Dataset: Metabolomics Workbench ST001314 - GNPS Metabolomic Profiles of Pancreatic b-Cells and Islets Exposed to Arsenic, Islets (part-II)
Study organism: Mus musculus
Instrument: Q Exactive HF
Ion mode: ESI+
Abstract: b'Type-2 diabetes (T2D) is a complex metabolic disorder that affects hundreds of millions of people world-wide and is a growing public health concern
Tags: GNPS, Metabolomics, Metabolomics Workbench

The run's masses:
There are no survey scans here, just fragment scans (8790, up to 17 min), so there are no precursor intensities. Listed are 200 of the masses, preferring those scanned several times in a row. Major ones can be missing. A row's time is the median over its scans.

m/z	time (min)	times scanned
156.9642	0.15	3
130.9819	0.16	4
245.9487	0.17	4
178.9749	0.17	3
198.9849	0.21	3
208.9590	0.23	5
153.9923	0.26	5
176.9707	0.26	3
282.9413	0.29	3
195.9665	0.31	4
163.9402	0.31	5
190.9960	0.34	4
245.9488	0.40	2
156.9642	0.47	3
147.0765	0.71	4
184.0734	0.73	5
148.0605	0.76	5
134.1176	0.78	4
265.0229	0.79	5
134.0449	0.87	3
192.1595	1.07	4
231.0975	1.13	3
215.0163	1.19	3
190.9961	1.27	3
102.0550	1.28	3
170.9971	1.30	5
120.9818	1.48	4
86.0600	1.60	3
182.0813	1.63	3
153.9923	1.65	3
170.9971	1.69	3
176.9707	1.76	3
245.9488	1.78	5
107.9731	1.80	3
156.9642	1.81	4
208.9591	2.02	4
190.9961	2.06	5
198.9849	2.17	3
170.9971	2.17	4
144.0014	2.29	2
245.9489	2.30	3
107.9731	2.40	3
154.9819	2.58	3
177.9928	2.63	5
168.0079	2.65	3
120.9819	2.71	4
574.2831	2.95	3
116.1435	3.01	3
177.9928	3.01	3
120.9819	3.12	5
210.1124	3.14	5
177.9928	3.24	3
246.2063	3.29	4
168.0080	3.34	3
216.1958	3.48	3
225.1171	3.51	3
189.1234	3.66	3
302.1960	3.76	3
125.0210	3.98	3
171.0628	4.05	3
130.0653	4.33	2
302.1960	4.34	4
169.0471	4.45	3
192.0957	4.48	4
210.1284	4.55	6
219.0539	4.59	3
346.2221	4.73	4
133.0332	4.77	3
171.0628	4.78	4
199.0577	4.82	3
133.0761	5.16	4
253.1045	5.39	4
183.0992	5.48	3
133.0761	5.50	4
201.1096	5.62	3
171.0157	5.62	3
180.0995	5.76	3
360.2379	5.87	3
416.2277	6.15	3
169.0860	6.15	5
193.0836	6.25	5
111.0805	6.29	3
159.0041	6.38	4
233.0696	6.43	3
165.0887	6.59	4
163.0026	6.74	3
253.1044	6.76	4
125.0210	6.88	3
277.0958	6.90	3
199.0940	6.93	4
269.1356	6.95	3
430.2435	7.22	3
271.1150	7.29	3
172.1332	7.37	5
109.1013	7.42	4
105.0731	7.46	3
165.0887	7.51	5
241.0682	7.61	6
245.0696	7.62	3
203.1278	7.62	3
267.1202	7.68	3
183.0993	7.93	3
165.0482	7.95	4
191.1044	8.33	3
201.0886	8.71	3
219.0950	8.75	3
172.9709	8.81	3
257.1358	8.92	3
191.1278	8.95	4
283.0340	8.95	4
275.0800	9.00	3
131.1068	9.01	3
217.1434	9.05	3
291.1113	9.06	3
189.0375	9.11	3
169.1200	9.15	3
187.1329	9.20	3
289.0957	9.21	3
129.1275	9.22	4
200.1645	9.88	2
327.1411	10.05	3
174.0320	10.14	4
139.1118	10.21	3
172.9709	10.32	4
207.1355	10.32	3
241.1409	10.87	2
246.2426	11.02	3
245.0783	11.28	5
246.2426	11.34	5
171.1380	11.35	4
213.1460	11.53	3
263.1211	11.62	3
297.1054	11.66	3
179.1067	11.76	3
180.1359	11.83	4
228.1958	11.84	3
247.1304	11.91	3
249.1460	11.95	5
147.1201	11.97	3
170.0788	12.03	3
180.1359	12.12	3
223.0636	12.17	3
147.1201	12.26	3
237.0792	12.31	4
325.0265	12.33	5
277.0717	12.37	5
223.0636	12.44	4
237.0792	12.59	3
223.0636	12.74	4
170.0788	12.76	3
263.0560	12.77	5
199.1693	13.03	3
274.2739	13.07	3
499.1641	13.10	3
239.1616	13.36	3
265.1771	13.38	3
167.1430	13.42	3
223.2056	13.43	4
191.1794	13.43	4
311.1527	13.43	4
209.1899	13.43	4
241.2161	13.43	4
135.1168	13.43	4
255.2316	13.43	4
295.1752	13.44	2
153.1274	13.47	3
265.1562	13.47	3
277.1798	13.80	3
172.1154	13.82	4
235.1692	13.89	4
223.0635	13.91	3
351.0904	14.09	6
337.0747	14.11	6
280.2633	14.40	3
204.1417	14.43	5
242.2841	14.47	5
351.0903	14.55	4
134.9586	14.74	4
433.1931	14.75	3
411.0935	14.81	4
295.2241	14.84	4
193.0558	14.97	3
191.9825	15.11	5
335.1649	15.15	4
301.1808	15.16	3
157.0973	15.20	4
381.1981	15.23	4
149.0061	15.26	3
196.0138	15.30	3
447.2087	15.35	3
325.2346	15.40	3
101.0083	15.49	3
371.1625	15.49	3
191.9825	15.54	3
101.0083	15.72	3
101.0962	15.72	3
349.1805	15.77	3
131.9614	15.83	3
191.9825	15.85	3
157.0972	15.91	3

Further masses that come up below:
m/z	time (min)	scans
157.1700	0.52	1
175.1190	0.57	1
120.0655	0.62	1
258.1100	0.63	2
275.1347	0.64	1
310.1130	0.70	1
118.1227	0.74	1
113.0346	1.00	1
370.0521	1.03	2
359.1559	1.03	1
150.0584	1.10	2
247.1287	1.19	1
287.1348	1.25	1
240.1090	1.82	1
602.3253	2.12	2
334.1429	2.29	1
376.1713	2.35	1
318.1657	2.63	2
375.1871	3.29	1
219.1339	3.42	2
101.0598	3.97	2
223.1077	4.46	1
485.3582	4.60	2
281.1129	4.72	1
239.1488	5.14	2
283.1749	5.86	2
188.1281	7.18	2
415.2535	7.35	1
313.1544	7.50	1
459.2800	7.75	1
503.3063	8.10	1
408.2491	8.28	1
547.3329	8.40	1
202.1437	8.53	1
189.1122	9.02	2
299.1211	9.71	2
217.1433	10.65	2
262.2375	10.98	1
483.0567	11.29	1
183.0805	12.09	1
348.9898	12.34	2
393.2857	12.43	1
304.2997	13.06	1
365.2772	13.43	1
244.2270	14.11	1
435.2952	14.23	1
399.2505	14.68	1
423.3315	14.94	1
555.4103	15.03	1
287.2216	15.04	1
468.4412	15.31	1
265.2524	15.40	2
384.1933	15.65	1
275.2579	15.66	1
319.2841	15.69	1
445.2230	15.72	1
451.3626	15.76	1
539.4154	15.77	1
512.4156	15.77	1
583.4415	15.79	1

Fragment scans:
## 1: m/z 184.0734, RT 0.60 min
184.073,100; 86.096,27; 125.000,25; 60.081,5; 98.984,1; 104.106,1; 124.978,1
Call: Putatively Phosphocholine (C5H15NO4P, [M]+): C[N+](C)(C)CCOP(=O)(O)O. (Organic nitrogen compounds > Organonitrogen compounds).
Peak assignments:
- 60.081 C3H10N+ protonated trimethylamine
- 86.096 C5H12N+ (loss of H3PO4)
- 98.984 H4O4P+ (loss of C5H11N)
- 104.106 C5H14NO+ choline
- 125.000 C2H6O4P+ (loss of C3H9N)
- 184.073 C5H15NO4P+ (precursor)

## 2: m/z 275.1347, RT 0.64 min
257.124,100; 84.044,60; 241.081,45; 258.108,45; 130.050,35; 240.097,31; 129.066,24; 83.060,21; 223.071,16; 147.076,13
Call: [M+H]+ of C10H18N4O5; a weak lead is H-Gln-Gln-OH, NC(=O)CCC(N)C(=O)NC(CCC(N)=O)C(=O)O or something close to it.
Peak assignments:
- 83.060 C4H7N2+
- 84.044 C4H6NO+
- 129.066 C5H9N2O2+
- 130.050 C5H8NO3+
- 147.076 C5H11N2O3+
- 240.097 C10H14N3O4+ (loss of H2O + NH3)
- 257.124 C10H17N4O4+ (loss of H2O)
- 258.108 C10H16N3O5+ (loss of NH3)
Chance of each structure for C10H18N4O5 [M+H]+:
- 0.42 H-Gln-Gln-OH, NC(=O)CCC(N)C(=O)NC(CCC(N)=O)C(=O)O
- 0.58 not listed

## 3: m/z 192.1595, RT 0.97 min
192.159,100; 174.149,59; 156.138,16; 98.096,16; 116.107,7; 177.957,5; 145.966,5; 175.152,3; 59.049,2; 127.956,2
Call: Triisopropanolamine, C9H21NO3, [M+H]+, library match (level 2). SMILES CC(O)CN(CC(C)O)CC(C)O.
Peak assignments:
- 59.049 C3H7O+
- 98.096 C6H12N+
- 116.107 C6H14NO+ (loss of C3H8O2)
- 156.138 C9H18NO+ (loss of 2 H2O)
- 174.149 C9H20NO2+ (loss of H2O)
- 192.159 C9H22NO3+ (precursor)

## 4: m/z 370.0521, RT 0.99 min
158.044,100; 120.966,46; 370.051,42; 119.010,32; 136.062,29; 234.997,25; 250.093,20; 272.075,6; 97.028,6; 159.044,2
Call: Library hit: adenosine 5'-monophosphate; C10H14N5O7P; [M+Na]+; Nc1ncnc2c1ncn2C1OC(COP(=O)(O)O)C(O)C1O. Class: Nucleosides, nucleotides, and analogues > Purine nucleotides.
Peak assignments:
- 97.028 C5H5O2+
- 119.010 C5H4NaO2+
- 136.062 C5H6N5+ protonated adenine
- 158.044 C5H5N5Na+
- 370.051 C10H14N5NaO7P+ (precursor)

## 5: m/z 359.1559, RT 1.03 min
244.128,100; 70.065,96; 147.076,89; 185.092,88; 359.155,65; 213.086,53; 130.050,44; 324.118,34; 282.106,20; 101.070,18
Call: [M+H]+ of C14H22N4O7; a weak lead is Asp-Pro-Gln, NC(=O)CCC(NC(=O)C1CCCN1C(=O)C(N)CC(=O)O)C(=O)O or something close to it. Class: Polypeptides.
Peak assignments:
- 70.065 C4H8N+
- 101.070 C4H9N2O+
- 130.050 C5H8NO3+
- 147.076 C5H11N2O3+
- 185.092 C8H13N2O3+
- 213.086 C9H13N2O4+
- 244.128 C10H18N3O4+
- 324.118 C14H18N3O6+ (loss of H2O + NH3)
- 359.155 C14H23N4O7+ (precursor)

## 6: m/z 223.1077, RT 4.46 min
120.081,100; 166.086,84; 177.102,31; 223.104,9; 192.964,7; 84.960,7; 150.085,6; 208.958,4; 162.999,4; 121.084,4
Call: Putatively Glycyl-L-phenylalanine (C11H14N2O3, [M+H]+): NCC(=O)NC(Cc1ccccc1)C(=O)O.
Peak assignments:
- 120.081 C8H10N+ phenylalanine immonium
- 166.086 C9H12NO2+ (piece *NC(Cc1ccccc1)C(=O)O)
- 177.102 C10H13N2O+ (loss of CH2O2)

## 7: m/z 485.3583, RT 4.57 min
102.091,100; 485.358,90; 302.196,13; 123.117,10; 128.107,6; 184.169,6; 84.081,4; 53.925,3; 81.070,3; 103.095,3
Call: [M+H]+ of C26H48N2O6, probably CC1(C)CC(OC(=O)CCC(=O)OC2CC(C)(C)N(CCO)C(C)(C)C2)CC(C)(C)N1CCO. Class: Piperidines.
Peak assignments:
- 84.081 C5H10N+ tetrahydropyridinium (piperidine type)
- 102.091 C5H12NO+
- 123.117 C9H15+
- 128.107 C7H14NO+
- 184.169 C11H22NO+ (piece *C1CC(C)(C)N(CCO)C(C)(C)C1)
- 302.196 C15H28NO5+ (piece *OC(=O)CCC(=O)OC1CC(C)(C)N(CCO)C(C)(C)C1)
- 485.358 C26H49N2O6+ (precursor)
Chance of each structure for C26H48N2O6 [M+H]+:
- 0.72 CC1(C)CC(OC(=O)CCC(=O)OC2CC(C)(C)N(CCO)C(C)(C)C2)CC(C)(C)N1CCO
- 0.04 CCON1C(C)(C)CC(OC(=O)CCC(=O)OC2CC(C)(C)N(OCC)C(C)(C)C2)CC1(C)C
- 0.24 not listed

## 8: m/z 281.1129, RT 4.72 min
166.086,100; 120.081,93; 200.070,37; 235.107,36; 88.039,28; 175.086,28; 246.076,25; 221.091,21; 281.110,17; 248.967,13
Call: Level 2: Asp-Phe | C13H16N2O5 | [M+H]+ | NC(CC(=O)O)C(O)=NC(Cc1ccccc1)C(=O)O.
Peak assignments:
- 88.039 C3H6NO2+
- 120.081 C8H10N+ phenylalanine immonium
- 166.086 C9H12NO2+
- 175.086 C10H11N2O+
- 200.070 C12H10NO2+
- 221.091 C11H13N2O3+ (piece *C(N)C(O)=NC(Cc1ccccc1)C(=O)O)
- 235.107 C12H15N2O3+ (loss of CH2O2)
- 246.076 C13H12NO4+ (loss of H2O + NH3)
- 281.110 C13H17N2O5+ (precursor)

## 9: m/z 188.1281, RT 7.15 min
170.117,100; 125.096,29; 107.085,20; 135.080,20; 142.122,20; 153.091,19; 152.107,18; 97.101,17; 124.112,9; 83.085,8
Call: Tentatively 9-amino-9-oxononanoic acid, NC(=O)CCCCCCCC(=O)O (C9H17NO3, [M+H]+).
Peak assignments:
- 83.085 C6H11+
- 97.101 C7H13+ (loss of C2H5NO3)
- 107.085 C8H11+
- 124.112 C8H14N+ (loss of CH2O2 + H2O)
- 125.096 C8H13O+ (loss of CH5NO2)
- 135.080 C9H11O+ (loss of 2 H2O + NH3)
- 142.122 C8H16NO+ (loss of CH2O2)
- 152.107 C9H14NO+ (loss of 2 H2O)
- 153.091 C9H13O2+ (loss of H2O + NH3)
- 170.117 C9H16NO2+ (loss of H2O)
Chance of each structure for C9H17NO3 [M+H]+:
- 0.53 9-amino-9-oxononanoic acid, NC(=O)CCCCCCCC(=O)O
- 0.07 8-amino-7-oxononanoic acid, CC(N)C(=O)CCCCCC(=O)O
- 0.05 8-amino-2-methyl-8-oxooctanoic acid, CC(CCCCCC(N)=O)C(=O)O
- 0.35 not listed

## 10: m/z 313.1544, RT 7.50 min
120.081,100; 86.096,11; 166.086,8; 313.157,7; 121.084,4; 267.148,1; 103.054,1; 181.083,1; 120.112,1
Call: [M+H]+ of C18H20N2O3: Phe-Phe, NC(Cc1ccccc1)C(=O)NC(Cc1ccccc1)C(=O)O, or an isomer much like it. Class: Carboxylic acids and derivatives.
Peak assignments:
- 86.096 C5H12N+
- 120.081 C8H10N+
- 166.086 C9H12NO2+
- 313.157 C18H21N2O3+ (precursor)

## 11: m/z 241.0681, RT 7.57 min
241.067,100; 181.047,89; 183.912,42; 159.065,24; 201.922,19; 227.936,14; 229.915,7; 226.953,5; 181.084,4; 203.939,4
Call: [M+Na]+ of C9H14O6, probably triacetin, CC(=O)OCC(COC(C)=O)OC(C)=O. Class: Glycerolipids.
Peak assignments:
- 159.065 C7H11O4+ (loss of C2H3NaO2)
- 181.047 C7H10NaO4+ (loss of C2H4O2)
- 241.067 C9H14NaO6+ (precursor)
Chance of each structure for C9H14O6 [M+Na]+:
- 0.87 triacetin, CC(=O)OCC(COC(C)=O)OC(C)=O
- 0.13 not listed

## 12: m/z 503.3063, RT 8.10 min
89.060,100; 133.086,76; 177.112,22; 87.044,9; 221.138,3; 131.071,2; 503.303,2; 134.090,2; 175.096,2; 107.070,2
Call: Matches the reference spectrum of undecaethylene glycol. Formula C22H46O12, ion [M+H]+, structure OCCOCCOCCOCCOCCOCCOCCOCCOCCOCCOCCO. Class: Organic oxygen compounds > Organooxygen compounds.
Peak assignments:
- 87.044 C4H7O2+
- 89.060 C4H9O2+ (piece *CCOCCO)
- 107.070 C4H11O3+ (piece *OCCOCCO)
- 131.071 C6H11O3+
- 133.086 C6H13O3+ (piece *CCOCCOCCO)
- 175.096 C8H15O4+
- 177.112 C8H17O4+ (piece *CCOCCOCCOCCO)
- 221.138 C10H21O5+ (piece *CCOCCOCCOCCOCCO)
- 503.303 C22H47O12+ (precursor)

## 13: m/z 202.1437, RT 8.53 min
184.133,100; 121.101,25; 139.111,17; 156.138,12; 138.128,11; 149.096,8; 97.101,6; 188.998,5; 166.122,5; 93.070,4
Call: Tentatively 10-amino-10-oxodecanoic acid, NC(=O)CCCCCCCCC(=O)O (C10H19NO3, [M+H]+).
Peak assignments:
- 93.070 C7H9+
- 97.101 C7H13+
- 121.101 C9H13+
- 138.128 C9H16N+ (loss of CH2O2 + H2O)
- 139.111 C9H15O+ (loss of CH5NO2)
- 149.096 C10H13O+ (loss of 2 H2O + NH3)
- 156.138 C9H18NO+ (loss of CH2O2)
- 166.122 C10H16NO+ (loss of 2 H2O)
- 184.133 C10H18NO2+ (loss of H2O)
Chance of each structure for C10H19NO3 [M+H]+:
- 0.61 10-amino-10-oxodecanoic acid, NC(=O)CCCCCCCCC(=O)O
- 0.08 8-amino-3,6-dimethyl-8-oxooctanoic acid, CC(CCC(C)CC(=O)O)CC(N)=O
- 0.31 not listed

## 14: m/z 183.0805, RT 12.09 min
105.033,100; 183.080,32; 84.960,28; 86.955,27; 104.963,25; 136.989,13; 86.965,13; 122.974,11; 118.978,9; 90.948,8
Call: Tentatively Benzophenone, O=C(c1ccccc1)c1ccccc1 (C13H10O, [M+H]+).

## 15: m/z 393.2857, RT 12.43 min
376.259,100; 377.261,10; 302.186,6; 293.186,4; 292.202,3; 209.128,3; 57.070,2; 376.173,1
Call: Tentatively CC(C)(C)C(=O)Nc1cc(NC(=O)C(C)(C)C)cc(NC(=O)C(C)(C)C)c1 (C21H33N3O3, [M+NH4]+). Class: Benzene and substituted derivatives.
Peak assignments:
- 293.186 C16H25N2O3+
- 376.259 C21H34N3O3+ (loss of NH3)
Chance of each structure for C21H33N3O3 [M+NH4]+:
- 0.66 CC(C)(C)C(=O)Nc1cc(NC(=O)C(C)(C)C)cc(NC(=O)C(C)(C)C)c1
- 0.05 N-[3,5-bis(2-methylbutanoylamino)phenyl]-2-methylbutanamide, CCC(C)C(=O)Nc1cc(NC(=O)C(C)CC)cc(NC(=O)C(C)CC)c1
- 0.29 not listed

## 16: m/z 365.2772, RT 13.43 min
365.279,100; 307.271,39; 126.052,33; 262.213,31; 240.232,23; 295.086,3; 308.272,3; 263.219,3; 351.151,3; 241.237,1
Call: [M+Na]+ of C19H38N2O3: Lauramidopropyl betaine, CCCCCCCCCCCC(=O)NCCC[N+](C)(C)CC(=O)[O-], or an isomer much like it. Class: Carboxylic acids and derivatives.
Peak assignments:
- 126.052 C4H9NNaO2+
- 240.232 C15H30NO+
- 262.213 C15H29NNaO+
- 307.271 C17H36N2NaO+ (loss of C2H2O2)
- 365.279 C19H38N2NaO3+ (precursor)

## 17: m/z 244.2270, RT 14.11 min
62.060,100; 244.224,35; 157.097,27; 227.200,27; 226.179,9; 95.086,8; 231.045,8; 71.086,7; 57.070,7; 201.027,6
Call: N-acylethanolamine; NAE 12:0; C14H29NO2; [M+H]+.
Peak assignments:
- 57.070 C4H9+
- 62.060 C2H8NO+
- 71.086 C5H11+
- 95.086 C7H11+
- 227.200 C14H27O2+ (loss of NH3)

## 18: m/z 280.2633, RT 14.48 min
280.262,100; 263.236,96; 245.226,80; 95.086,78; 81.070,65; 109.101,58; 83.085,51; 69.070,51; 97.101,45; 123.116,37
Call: Tentatively the lipid FA 18:2 amide (C18H33NO, [M+H]+).
Peak assignments:
- 69.070 C5H9+
- 81.070 C6H9+
- 83.085 C6H11+
- 95.086 C7H11+
- 97.101 C7H13+
- 109.101 C8H13+
- 123.116 C9H15+
- 245.226 C18H29+ (loss of H2O + NH3)
- 263.236 C18H31O+ (loss of NH3)
- 280.262 C18H34NO+ (precursor)

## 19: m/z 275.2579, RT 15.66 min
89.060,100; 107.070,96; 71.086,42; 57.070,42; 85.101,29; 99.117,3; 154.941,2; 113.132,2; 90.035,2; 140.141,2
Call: Likely 2-(2-dodecoxyethoxy)ethanol, CCCCCCCCCCCCOCCOCCO or a close isomer (C16H34O3, [M+H]+). Class: Organooxygen compounds.
Peak assignments:
- 57.070 C4H9+
- 71.086 C5H11+
- 85.101 C6H13+
- 107.070 C4H11O3+

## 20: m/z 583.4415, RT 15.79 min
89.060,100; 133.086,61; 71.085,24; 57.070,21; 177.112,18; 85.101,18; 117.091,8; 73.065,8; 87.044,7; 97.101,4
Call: Likely Polidocanol, CCCCCCCCCCCCOCCOCCOCCOCCOCCOCCOCCOCCOCCO or a close isomer (C30H62O10, [M+H]+). Class: Organooxygen compounds.
Peak assignments:
- 57.070 C4H9+
- 71.085 C5H11+
- 73.065 C4H9O+
- 85.101 C6H13+
- 87.044 C4H7O2+
- 89.060 C4H9O2+
- 97.101 C7H13+
- 117.091 C6H13O2+
- 133.086 C6H13O3+
- 177.112 C8H17O4+

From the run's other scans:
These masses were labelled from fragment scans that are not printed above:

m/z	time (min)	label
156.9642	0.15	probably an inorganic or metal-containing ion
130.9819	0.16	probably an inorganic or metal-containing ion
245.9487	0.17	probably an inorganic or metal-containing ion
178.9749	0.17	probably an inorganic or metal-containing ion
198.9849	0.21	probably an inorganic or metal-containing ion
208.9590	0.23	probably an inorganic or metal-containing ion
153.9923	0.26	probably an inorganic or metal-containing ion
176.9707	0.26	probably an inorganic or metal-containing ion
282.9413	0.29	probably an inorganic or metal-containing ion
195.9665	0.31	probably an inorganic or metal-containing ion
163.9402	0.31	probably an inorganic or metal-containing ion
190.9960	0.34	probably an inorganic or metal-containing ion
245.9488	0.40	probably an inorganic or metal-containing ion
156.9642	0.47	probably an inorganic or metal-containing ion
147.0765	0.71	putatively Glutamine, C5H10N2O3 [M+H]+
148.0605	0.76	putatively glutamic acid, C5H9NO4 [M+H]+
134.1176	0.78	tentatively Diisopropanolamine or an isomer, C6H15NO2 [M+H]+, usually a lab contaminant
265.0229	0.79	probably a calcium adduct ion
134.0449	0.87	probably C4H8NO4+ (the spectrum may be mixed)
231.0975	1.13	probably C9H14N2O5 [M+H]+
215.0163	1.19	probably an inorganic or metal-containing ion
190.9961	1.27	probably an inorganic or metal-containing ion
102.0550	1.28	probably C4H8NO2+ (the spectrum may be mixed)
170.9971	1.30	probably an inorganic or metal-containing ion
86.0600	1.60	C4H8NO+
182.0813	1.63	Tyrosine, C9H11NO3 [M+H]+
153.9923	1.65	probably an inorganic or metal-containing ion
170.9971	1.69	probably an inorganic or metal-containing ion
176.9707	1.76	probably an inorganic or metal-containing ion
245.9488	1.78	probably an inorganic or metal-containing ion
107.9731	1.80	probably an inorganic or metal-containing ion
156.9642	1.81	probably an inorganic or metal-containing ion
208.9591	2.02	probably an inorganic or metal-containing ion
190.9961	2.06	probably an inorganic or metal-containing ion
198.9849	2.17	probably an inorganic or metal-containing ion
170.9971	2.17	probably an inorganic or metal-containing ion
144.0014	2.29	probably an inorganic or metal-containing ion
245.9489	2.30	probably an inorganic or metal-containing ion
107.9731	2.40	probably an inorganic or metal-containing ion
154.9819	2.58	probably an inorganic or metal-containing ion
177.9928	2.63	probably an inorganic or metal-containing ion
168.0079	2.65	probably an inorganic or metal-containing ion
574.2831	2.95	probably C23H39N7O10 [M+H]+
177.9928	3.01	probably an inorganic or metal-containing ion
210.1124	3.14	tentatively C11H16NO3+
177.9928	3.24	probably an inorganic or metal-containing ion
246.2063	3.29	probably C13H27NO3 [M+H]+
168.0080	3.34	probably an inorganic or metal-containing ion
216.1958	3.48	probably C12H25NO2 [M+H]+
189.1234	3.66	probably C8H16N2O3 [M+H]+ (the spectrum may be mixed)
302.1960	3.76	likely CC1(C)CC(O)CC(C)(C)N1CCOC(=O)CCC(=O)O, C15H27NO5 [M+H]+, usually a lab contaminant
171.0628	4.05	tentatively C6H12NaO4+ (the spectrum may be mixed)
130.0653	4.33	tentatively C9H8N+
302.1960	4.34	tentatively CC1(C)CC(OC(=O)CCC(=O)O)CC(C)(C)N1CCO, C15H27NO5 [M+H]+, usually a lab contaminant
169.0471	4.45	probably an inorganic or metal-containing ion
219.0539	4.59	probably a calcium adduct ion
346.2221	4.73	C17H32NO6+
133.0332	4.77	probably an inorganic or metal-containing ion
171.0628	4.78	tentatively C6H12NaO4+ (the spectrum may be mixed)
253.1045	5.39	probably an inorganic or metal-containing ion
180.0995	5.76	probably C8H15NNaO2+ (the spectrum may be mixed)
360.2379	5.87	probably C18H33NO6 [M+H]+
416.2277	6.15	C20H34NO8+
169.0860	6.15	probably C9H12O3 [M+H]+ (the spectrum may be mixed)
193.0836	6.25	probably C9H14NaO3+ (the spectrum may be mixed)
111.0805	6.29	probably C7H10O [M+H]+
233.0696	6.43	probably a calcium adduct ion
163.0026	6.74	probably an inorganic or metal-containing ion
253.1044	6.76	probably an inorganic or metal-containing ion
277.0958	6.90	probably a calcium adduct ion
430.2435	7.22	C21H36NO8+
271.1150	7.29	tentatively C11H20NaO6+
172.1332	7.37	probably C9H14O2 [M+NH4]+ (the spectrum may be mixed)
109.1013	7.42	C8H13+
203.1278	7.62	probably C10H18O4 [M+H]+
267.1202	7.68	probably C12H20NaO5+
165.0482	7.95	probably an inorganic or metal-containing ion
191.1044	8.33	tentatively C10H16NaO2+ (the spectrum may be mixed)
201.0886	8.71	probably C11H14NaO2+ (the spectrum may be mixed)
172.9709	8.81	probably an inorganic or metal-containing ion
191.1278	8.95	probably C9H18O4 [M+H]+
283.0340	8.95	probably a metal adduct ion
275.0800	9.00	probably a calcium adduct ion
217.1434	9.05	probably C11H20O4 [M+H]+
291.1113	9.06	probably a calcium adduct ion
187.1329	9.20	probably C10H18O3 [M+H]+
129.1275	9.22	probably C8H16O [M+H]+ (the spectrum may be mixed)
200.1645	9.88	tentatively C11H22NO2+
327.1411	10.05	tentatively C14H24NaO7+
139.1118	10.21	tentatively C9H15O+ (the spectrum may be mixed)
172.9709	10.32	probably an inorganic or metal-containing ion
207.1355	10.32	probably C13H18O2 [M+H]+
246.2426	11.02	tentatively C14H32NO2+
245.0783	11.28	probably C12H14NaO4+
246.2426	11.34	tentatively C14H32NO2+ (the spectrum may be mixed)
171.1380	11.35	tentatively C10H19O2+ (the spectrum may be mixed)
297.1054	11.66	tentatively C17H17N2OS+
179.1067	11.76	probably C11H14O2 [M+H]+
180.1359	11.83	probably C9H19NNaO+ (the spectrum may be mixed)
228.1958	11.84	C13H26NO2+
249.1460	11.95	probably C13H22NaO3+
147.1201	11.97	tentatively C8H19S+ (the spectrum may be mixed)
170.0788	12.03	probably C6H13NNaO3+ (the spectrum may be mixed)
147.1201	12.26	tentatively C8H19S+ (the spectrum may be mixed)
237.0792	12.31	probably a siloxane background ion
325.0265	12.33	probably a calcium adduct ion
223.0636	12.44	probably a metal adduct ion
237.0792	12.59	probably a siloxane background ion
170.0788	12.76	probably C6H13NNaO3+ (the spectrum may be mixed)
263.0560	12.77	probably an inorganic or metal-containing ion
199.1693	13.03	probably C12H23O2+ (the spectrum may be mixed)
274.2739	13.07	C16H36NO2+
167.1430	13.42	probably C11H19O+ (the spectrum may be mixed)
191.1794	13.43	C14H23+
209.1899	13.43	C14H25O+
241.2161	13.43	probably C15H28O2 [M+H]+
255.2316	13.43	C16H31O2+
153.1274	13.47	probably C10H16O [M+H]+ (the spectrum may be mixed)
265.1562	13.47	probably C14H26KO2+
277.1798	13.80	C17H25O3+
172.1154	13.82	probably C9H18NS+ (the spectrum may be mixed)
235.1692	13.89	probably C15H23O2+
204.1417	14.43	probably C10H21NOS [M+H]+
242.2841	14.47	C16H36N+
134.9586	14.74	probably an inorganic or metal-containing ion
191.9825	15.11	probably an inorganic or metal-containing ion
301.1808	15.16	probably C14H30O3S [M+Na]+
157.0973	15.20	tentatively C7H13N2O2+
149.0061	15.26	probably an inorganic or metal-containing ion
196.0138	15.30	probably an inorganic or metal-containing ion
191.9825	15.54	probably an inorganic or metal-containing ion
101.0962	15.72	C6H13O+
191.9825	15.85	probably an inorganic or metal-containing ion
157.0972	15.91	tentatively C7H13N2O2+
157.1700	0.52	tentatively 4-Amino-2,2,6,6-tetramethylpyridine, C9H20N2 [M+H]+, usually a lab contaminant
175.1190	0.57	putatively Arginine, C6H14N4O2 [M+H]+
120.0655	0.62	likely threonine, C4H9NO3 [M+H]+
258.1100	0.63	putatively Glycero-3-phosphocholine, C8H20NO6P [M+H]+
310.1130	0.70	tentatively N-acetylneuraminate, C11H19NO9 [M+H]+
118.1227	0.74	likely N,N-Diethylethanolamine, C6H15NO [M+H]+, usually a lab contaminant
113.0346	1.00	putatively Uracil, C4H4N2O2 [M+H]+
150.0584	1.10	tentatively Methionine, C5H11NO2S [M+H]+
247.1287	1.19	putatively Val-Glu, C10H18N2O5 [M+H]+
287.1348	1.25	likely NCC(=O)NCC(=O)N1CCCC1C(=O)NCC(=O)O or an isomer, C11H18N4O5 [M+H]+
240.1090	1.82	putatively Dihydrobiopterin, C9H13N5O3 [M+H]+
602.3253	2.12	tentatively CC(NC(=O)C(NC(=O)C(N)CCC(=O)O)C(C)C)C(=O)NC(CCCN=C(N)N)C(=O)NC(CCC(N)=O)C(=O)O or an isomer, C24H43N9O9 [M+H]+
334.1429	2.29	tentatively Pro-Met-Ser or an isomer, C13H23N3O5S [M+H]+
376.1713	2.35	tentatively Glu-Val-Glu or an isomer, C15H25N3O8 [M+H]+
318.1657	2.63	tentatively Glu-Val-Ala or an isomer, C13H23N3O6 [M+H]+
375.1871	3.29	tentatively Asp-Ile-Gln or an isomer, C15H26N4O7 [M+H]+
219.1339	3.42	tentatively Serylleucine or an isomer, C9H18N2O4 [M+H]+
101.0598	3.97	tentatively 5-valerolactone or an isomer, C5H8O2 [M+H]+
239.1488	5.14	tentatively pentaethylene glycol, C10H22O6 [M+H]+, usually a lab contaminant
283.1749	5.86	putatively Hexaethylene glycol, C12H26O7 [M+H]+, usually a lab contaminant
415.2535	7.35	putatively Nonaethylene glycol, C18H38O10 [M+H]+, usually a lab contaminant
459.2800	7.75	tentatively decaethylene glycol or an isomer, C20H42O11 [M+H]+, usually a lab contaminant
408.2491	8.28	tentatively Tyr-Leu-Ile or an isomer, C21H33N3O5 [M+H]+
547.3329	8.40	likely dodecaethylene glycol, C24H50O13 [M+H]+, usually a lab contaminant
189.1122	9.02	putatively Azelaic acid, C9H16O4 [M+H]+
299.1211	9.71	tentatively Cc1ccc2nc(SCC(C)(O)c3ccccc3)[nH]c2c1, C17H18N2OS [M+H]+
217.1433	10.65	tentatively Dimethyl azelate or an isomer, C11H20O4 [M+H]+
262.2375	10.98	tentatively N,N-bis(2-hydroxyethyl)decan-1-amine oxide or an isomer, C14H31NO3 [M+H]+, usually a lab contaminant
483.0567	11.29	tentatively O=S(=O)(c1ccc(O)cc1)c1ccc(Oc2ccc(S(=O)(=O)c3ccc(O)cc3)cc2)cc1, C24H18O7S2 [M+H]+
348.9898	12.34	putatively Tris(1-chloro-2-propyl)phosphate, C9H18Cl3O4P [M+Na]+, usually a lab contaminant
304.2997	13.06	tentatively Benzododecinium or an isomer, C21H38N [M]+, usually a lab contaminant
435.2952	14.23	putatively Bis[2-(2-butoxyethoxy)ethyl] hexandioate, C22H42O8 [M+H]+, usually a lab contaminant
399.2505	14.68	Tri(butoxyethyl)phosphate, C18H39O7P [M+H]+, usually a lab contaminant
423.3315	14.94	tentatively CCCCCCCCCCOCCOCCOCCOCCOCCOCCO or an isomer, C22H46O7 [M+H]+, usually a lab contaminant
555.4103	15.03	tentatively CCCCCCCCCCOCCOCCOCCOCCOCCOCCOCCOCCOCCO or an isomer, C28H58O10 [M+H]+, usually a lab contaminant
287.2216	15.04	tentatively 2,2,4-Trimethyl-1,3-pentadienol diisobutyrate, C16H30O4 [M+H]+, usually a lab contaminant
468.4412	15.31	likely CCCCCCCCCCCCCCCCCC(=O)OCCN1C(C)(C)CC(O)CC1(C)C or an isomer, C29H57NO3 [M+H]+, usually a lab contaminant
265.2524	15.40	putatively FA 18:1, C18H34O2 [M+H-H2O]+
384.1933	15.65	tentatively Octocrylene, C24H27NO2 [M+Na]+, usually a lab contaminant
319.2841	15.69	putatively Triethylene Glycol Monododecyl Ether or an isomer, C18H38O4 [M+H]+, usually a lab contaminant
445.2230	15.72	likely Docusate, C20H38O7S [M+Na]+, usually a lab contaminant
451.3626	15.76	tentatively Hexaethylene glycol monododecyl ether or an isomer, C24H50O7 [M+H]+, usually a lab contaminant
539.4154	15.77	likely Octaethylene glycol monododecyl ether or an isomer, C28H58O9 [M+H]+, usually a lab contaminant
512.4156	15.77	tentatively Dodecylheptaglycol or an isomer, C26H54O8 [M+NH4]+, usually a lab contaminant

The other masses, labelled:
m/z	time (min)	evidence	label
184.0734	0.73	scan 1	putatively Phosphocholine, C5H15NO4P [M]+
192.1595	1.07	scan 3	putatively Triisopropanolamine, C9H21NO3 [M+H]+, usually a lab contaminant
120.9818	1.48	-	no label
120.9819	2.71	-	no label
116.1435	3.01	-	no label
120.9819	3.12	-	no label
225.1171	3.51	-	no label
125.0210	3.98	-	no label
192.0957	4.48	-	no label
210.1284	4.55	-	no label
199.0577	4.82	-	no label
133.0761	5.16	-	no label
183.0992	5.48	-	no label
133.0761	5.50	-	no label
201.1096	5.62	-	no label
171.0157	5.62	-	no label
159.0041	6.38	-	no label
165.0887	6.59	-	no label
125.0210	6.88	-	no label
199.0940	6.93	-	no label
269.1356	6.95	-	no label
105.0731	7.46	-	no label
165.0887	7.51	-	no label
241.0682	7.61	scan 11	likely triacetin, C9H14O6 [M+Na]+
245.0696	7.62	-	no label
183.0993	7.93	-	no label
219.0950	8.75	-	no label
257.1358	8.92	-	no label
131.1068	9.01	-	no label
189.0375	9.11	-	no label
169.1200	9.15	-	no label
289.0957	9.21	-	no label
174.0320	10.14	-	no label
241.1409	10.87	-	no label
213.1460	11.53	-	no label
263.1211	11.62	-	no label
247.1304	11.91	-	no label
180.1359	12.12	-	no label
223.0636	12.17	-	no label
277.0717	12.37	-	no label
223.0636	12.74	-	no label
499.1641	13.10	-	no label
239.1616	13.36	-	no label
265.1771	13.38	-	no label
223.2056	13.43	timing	probably [M+H-H2O]+ of the molecule that gives 241.2161 (C15H28O2)
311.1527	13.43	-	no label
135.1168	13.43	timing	probably [M+H-H2O]+ of the molecule that gives 153.1274 (C10H16O)
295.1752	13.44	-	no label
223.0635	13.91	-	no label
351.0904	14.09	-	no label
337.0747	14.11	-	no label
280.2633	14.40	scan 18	tentatively FA 18:2 amide, C18H33NO [M+H]+
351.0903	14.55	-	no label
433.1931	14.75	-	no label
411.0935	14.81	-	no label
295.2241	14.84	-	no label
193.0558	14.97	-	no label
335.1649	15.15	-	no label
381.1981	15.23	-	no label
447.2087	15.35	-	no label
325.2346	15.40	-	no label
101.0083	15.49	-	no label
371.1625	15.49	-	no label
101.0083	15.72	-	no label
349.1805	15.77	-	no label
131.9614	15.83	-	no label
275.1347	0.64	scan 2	tentatively H-Gln-Gln-OH or an isomer, C10H18N4O5 [M+H]+
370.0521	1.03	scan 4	putatively adenosine 5'-monophosphate, C10H14N5O7P [M+Na]+
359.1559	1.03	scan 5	tentatively Asp-Pro-Gln or an isomer, C14H22N4O7 [M+H]+
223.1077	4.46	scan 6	putatively Glycyl-L-phenylalanine, C11H14N2O3 [M+H]+
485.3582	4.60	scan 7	likely CC1(C)CC(OC(=O)CCC(=O)OC2CC(C)(C)N(CCO)C(C)(C)C2)CC(C)(C)N1CCO, C26H48N2O6 [M+H]+, usually a lab contaminant
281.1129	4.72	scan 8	putatively Asp-Phe, C13H16N2O5 [M+H]+
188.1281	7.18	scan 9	tentatively 9-amino-9-oxononanoic acid, C9H17NO3 [M+H]+
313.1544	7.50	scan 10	Phe-Phe or an isomer, C18H20N2O3 [M+H]+
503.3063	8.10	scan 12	putatively undecaethylene glycol, C22H46O12 [M+H]+, usually a lab contaminant
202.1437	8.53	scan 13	tentatively 10-amino-10-oxodecanoic acid, C10H19NO3 [M+H]+
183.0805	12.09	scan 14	tentatively Benzophenone, C13H10O [M+H]+, usually a lab contaminant
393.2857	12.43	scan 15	tentatively CC(C)(C)C(=O)Nc1cc(NC(=O)C(C)(C)C)cc(NC(=O)C(C)(C)C)c1, C21H33N3O3 [M+NH4]+, usually a lab contaminant
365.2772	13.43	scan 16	Lauramidopropyl betaine or an isomer, C19H38N2O3 [M+Na]+, usually a lab contaminant
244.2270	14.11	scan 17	NAE 12:0, C14H29NO2 [M+H]+
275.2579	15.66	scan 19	likely 2-(2-dodecoxyethoxy)ethanol or an isomer, C16H34O3 [M+H]+, usually a lab contaminant
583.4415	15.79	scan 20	likely Polidocanol or an isomer, C30H62O10 [M+H]+, usually a lab contaminant

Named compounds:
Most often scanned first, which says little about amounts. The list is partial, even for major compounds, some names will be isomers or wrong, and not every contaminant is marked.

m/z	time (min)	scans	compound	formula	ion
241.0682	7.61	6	likely triacetin	C9H14O6	[M+Na]+
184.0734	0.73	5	putatively Phosphocholine	C5H15NO4P	[M]+
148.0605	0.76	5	putatively glutamic acid	C5H9NO4	[M+H]+
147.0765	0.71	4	putatively Glutamine	C5H10N2O3	[M+H]+
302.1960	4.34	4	tentatively CC1(C)CC(OC(=O)CCC(=O)O)CC(C)(C)N1CCO, usually a lab contaminant	C15H27NO5	[M+H]+
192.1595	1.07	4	putatively Triisopropanolamine, usually a lab contaminant	C9H21NO3	[M+H]+
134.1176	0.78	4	tentatively Diisopropanolamine or an isomer, usually a lab contaminant	C6H15NO2	[M+H]+
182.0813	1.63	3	Tyrosine	C9H11NO3	[M+H]+
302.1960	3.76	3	likely CC1(C)CC(O)CC(C)(C)N1CCOC(=O)CCC(=O)O, usually a lab contaminant	C15H27NO5	[M+H]+
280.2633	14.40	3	tentatively FA 18:2 amide	C18H33NO	[M+H]+
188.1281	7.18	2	tentatively 9-amino-9-oxononanoic acid	C9H17NO3	[M+H]+
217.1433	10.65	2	tentatively Dimethyl azelate or an isomer	C11H20O4	[M+H]+
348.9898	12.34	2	putatively Tris(1-chloro-2-propyl)phosphate, usually a lab contaminant	C9H18Cl3O4P	[M+Na]+
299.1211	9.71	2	tentatively Cc1ccc2nc(SCC(C)(O)c3ccccc3)[nH]c2c1	C17H18N2OS	[M+H]+
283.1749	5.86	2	putatively Hexaethylene glycol, usually a lab contaminant	C12H26O7	[M+H]+
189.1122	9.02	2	putatively Azelaic acid	C9H16O4	[M+H]+
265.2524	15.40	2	putatively FA 18:1	C18H34O2	[M+H-H2O]+
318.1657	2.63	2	tentatively Glu-Val-Ala or an isomer	C13H23N3O6	[M+H]+
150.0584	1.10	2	tentatively Methionine	C5H11NO2S	[M+H]+
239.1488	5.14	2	tentatively pentaethylene glycol, usually a lab contaminant	C10H22O6	[M+H]+
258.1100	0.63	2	putatively Glycero-3-phosphocholine	C8H20NO6P	[M+H]+
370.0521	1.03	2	putatively adenosine 5'-monophosphate	C10H14N5O7P	[M+Na]+
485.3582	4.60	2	likely CC1(C)CC(OC(=O)CCC(=O)OC2CC(C)(C)N(CCO)C(C)(C)C2)CC(C)(C)N1CCO, usually a lab contaminant	C26H48N2O6	[M+H]+
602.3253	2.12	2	tentatively CC(NC(=O)C(NC(=O)C(N)CCC(=O)O)C(C)C)C(=O)NC(CCCN=C(N)N)C(=O)NC(CCC(N)=O)C(=O)O or an isomer	C24H43N9O9	[M+H]+
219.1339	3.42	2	tentatively Serylleucine or an isomer	C9H18N2O4	[M+H]+
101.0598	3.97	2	tentatively 5-valerolactone or an isomer	C5H8O2	[M+H]+
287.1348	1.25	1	likely NCC(=O)NCC(=O)N1CCCC1C(=O)NCC(=O)O or an isomer	C11H18N4O5	[M+H]+
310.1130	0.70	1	tentatively N-acetylneuraminate	C11H19NO9	[M+H]+
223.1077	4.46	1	putatively Glycyl-L-phenylalanine	C11H14N2O3	[M+H]+
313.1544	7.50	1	Phe-Phe or an isomer	C18H20N2O3	[M+H]+
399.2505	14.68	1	Tri(butoxyethyl)phosphate, usually a lab contaminant	C18H39O7P	[M+H]+
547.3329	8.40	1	likely dodecaethylene glycol, usually a lab contaminant	C24H50O13	[M+H]+
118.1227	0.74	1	likely N,N-Diethylethanolamine, usually a lab contaminant	C6H15NO	[M+H]+
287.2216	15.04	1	tentatively 2,2,4-Trimethyl-1,3-pentadienol diisobutyrate, usually a lab contaminant	C16H30O4	[M+H]+
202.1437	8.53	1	tentatively 10-amino-10-oxodecanoic acid	C10H19NO3	[M+H]+
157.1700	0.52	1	tentatively 4-Amino-2,2,6,6-tetramethylpyridine, usually a lab contaminant	C9H20N2	[M+H]+
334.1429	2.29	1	tentatively Pro-Met-Ser or an isomer	C13H23N3O5S	[M+H]+
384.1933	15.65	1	tentatively Octocrylene, usually a lab contaminant	C24H27NO2	[M+Na]+
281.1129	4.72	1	putatively Asp-Phe	C13H16N2O5	[M+H]+
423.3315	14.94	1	tentatively CCCCCCCCCCOCCOCCOCCOCCOCCOCCO or an isomer, usually a lab contaminant	C22H46O7	[M+H]+
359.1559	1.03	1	tentatively Asp-Pro-Gln or an isomer	C14H22N4O7	[M+H]+
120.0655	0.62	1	likely threonine	C4H9NO3	[M+H]+
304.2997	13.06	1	tentatively Benzododecinium or an isomer, usually a lab contaminant	C21H38N	[M]+
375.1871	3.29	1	tentatively Asp-Ile-Gln or an isomer	C15H26N4O7	[M+H]+
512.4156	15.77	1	tentatively Dodecylheptaglycol or an isomer, usually a lab contaminant	C26H54O8	[M+NH4]+
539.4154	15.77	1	likely Octaethylene glycol monododecyl ether or an isomer, usually a lab contaminant	C28H58O9	[M+H]+
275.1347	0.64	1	tentatively H-Gln-Gln-OH or an isomer	C10H18N4O5	[M+H]+
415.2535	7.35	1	putatively Nonaethylene glycol, usually a lab contaminant	C18H38O10	[M+H]+
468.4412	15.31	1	likely CCCCCCCCCCCCCCCCCC(=O)OCCN1C(C)(C)CC(O)CC1(C)C or an isomer, usually a lab contaminant	C29H57NO3	[M+H]+
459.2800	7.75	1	tentatively decaethylene glycol or an isomer, usually a lab contaminant	C20H42O11	[M+H]+
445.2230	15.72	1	likely Docusate, usually a lab contaminant	C20H38O7S	[M+Na]+
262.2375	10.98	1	tentatively N,N-bis(2-hydroxyethyl)decan-1-amine oxide or an isomer, usually a lab contaminant	C14H31NO3	[M+H]+
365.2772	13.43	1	Lauramidopropyl betaine or an isomer, usually a lab contaminant	C19H38N2O3	[M+Na]+
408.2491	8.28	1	tentatively Tyr-Leu-Ile or an isomer	C21H33N3O5	[M+H]+
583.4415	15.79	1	likely Polidocanol or an isomer, usually a lab contaminant	C30H62O10	[M+H]+
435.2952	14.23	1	putatively Bis[2-(2-butoxyethoxy)ethyl] hexandioate, usually a lab contaminant	C22H42O8	[M+H]+
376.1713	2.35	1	tentatively Glu-Val-Glu or an isomer	C15H25N3O8	[M+H]+
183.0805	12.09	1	tentatively Benzophenone, usually a lab contaminant	C13H10O	[M+H]+
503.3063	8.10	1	putatively undecaethylene glycol, usually a lab contaminant	C22H46O12	[M+H]+
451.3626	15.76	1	tentatively Hexaethylene glycol monododecyl ether or an isomer, usually a lab contaminant	C24H50O7	[M+H]+
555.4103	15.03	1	tentatively CCCCCCCCCCOCCOCCOCCOCCOCCOCCOCCOCCOCCO or an isomer, usually a lab contaminant	C28H58O10	[M+H]+
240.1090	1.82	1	putatively Dihydrobiopterin	C9H13N5O3	[M+H]+
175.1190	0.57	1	putatively Arginine	C6H14N4O2	[M+H]+
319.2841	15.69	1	putatively Triethylene Glycol Monododecyl Ether or an isomer, usually a lab contaminant	C18H38O4	[M+H]+
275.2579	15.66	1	likely 2-(2-dodecoxyethoxy)ethanol or an isomer, usually a lab contaminant	C16H34O3	[M+H]+
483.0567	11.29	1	tentatively O=S(=O)(c1ccc(O)cc1)c1ccc(Oc2ccc(S(=O)(=O)c3ccc(O)cc3)cc2)cc1	C24H18O7S2	[M+H]+
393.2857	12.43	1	tentatively CC(C)(C)C(=O)Nc1cc(NC(=O)C(C)(C)C)cc(NC(=O)C(C)(C)C)c1, usually a lab contaminant	C21H33N3O3	[M+NH4]+
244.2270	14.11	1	NAE 12:0	C14H29NO2	[M+H]+
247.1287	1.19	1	putatively Val-Glu	C10H18N2O5	[M+H]+
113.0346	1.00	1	putatively Uracil	C4H4N2O2	[M+H]+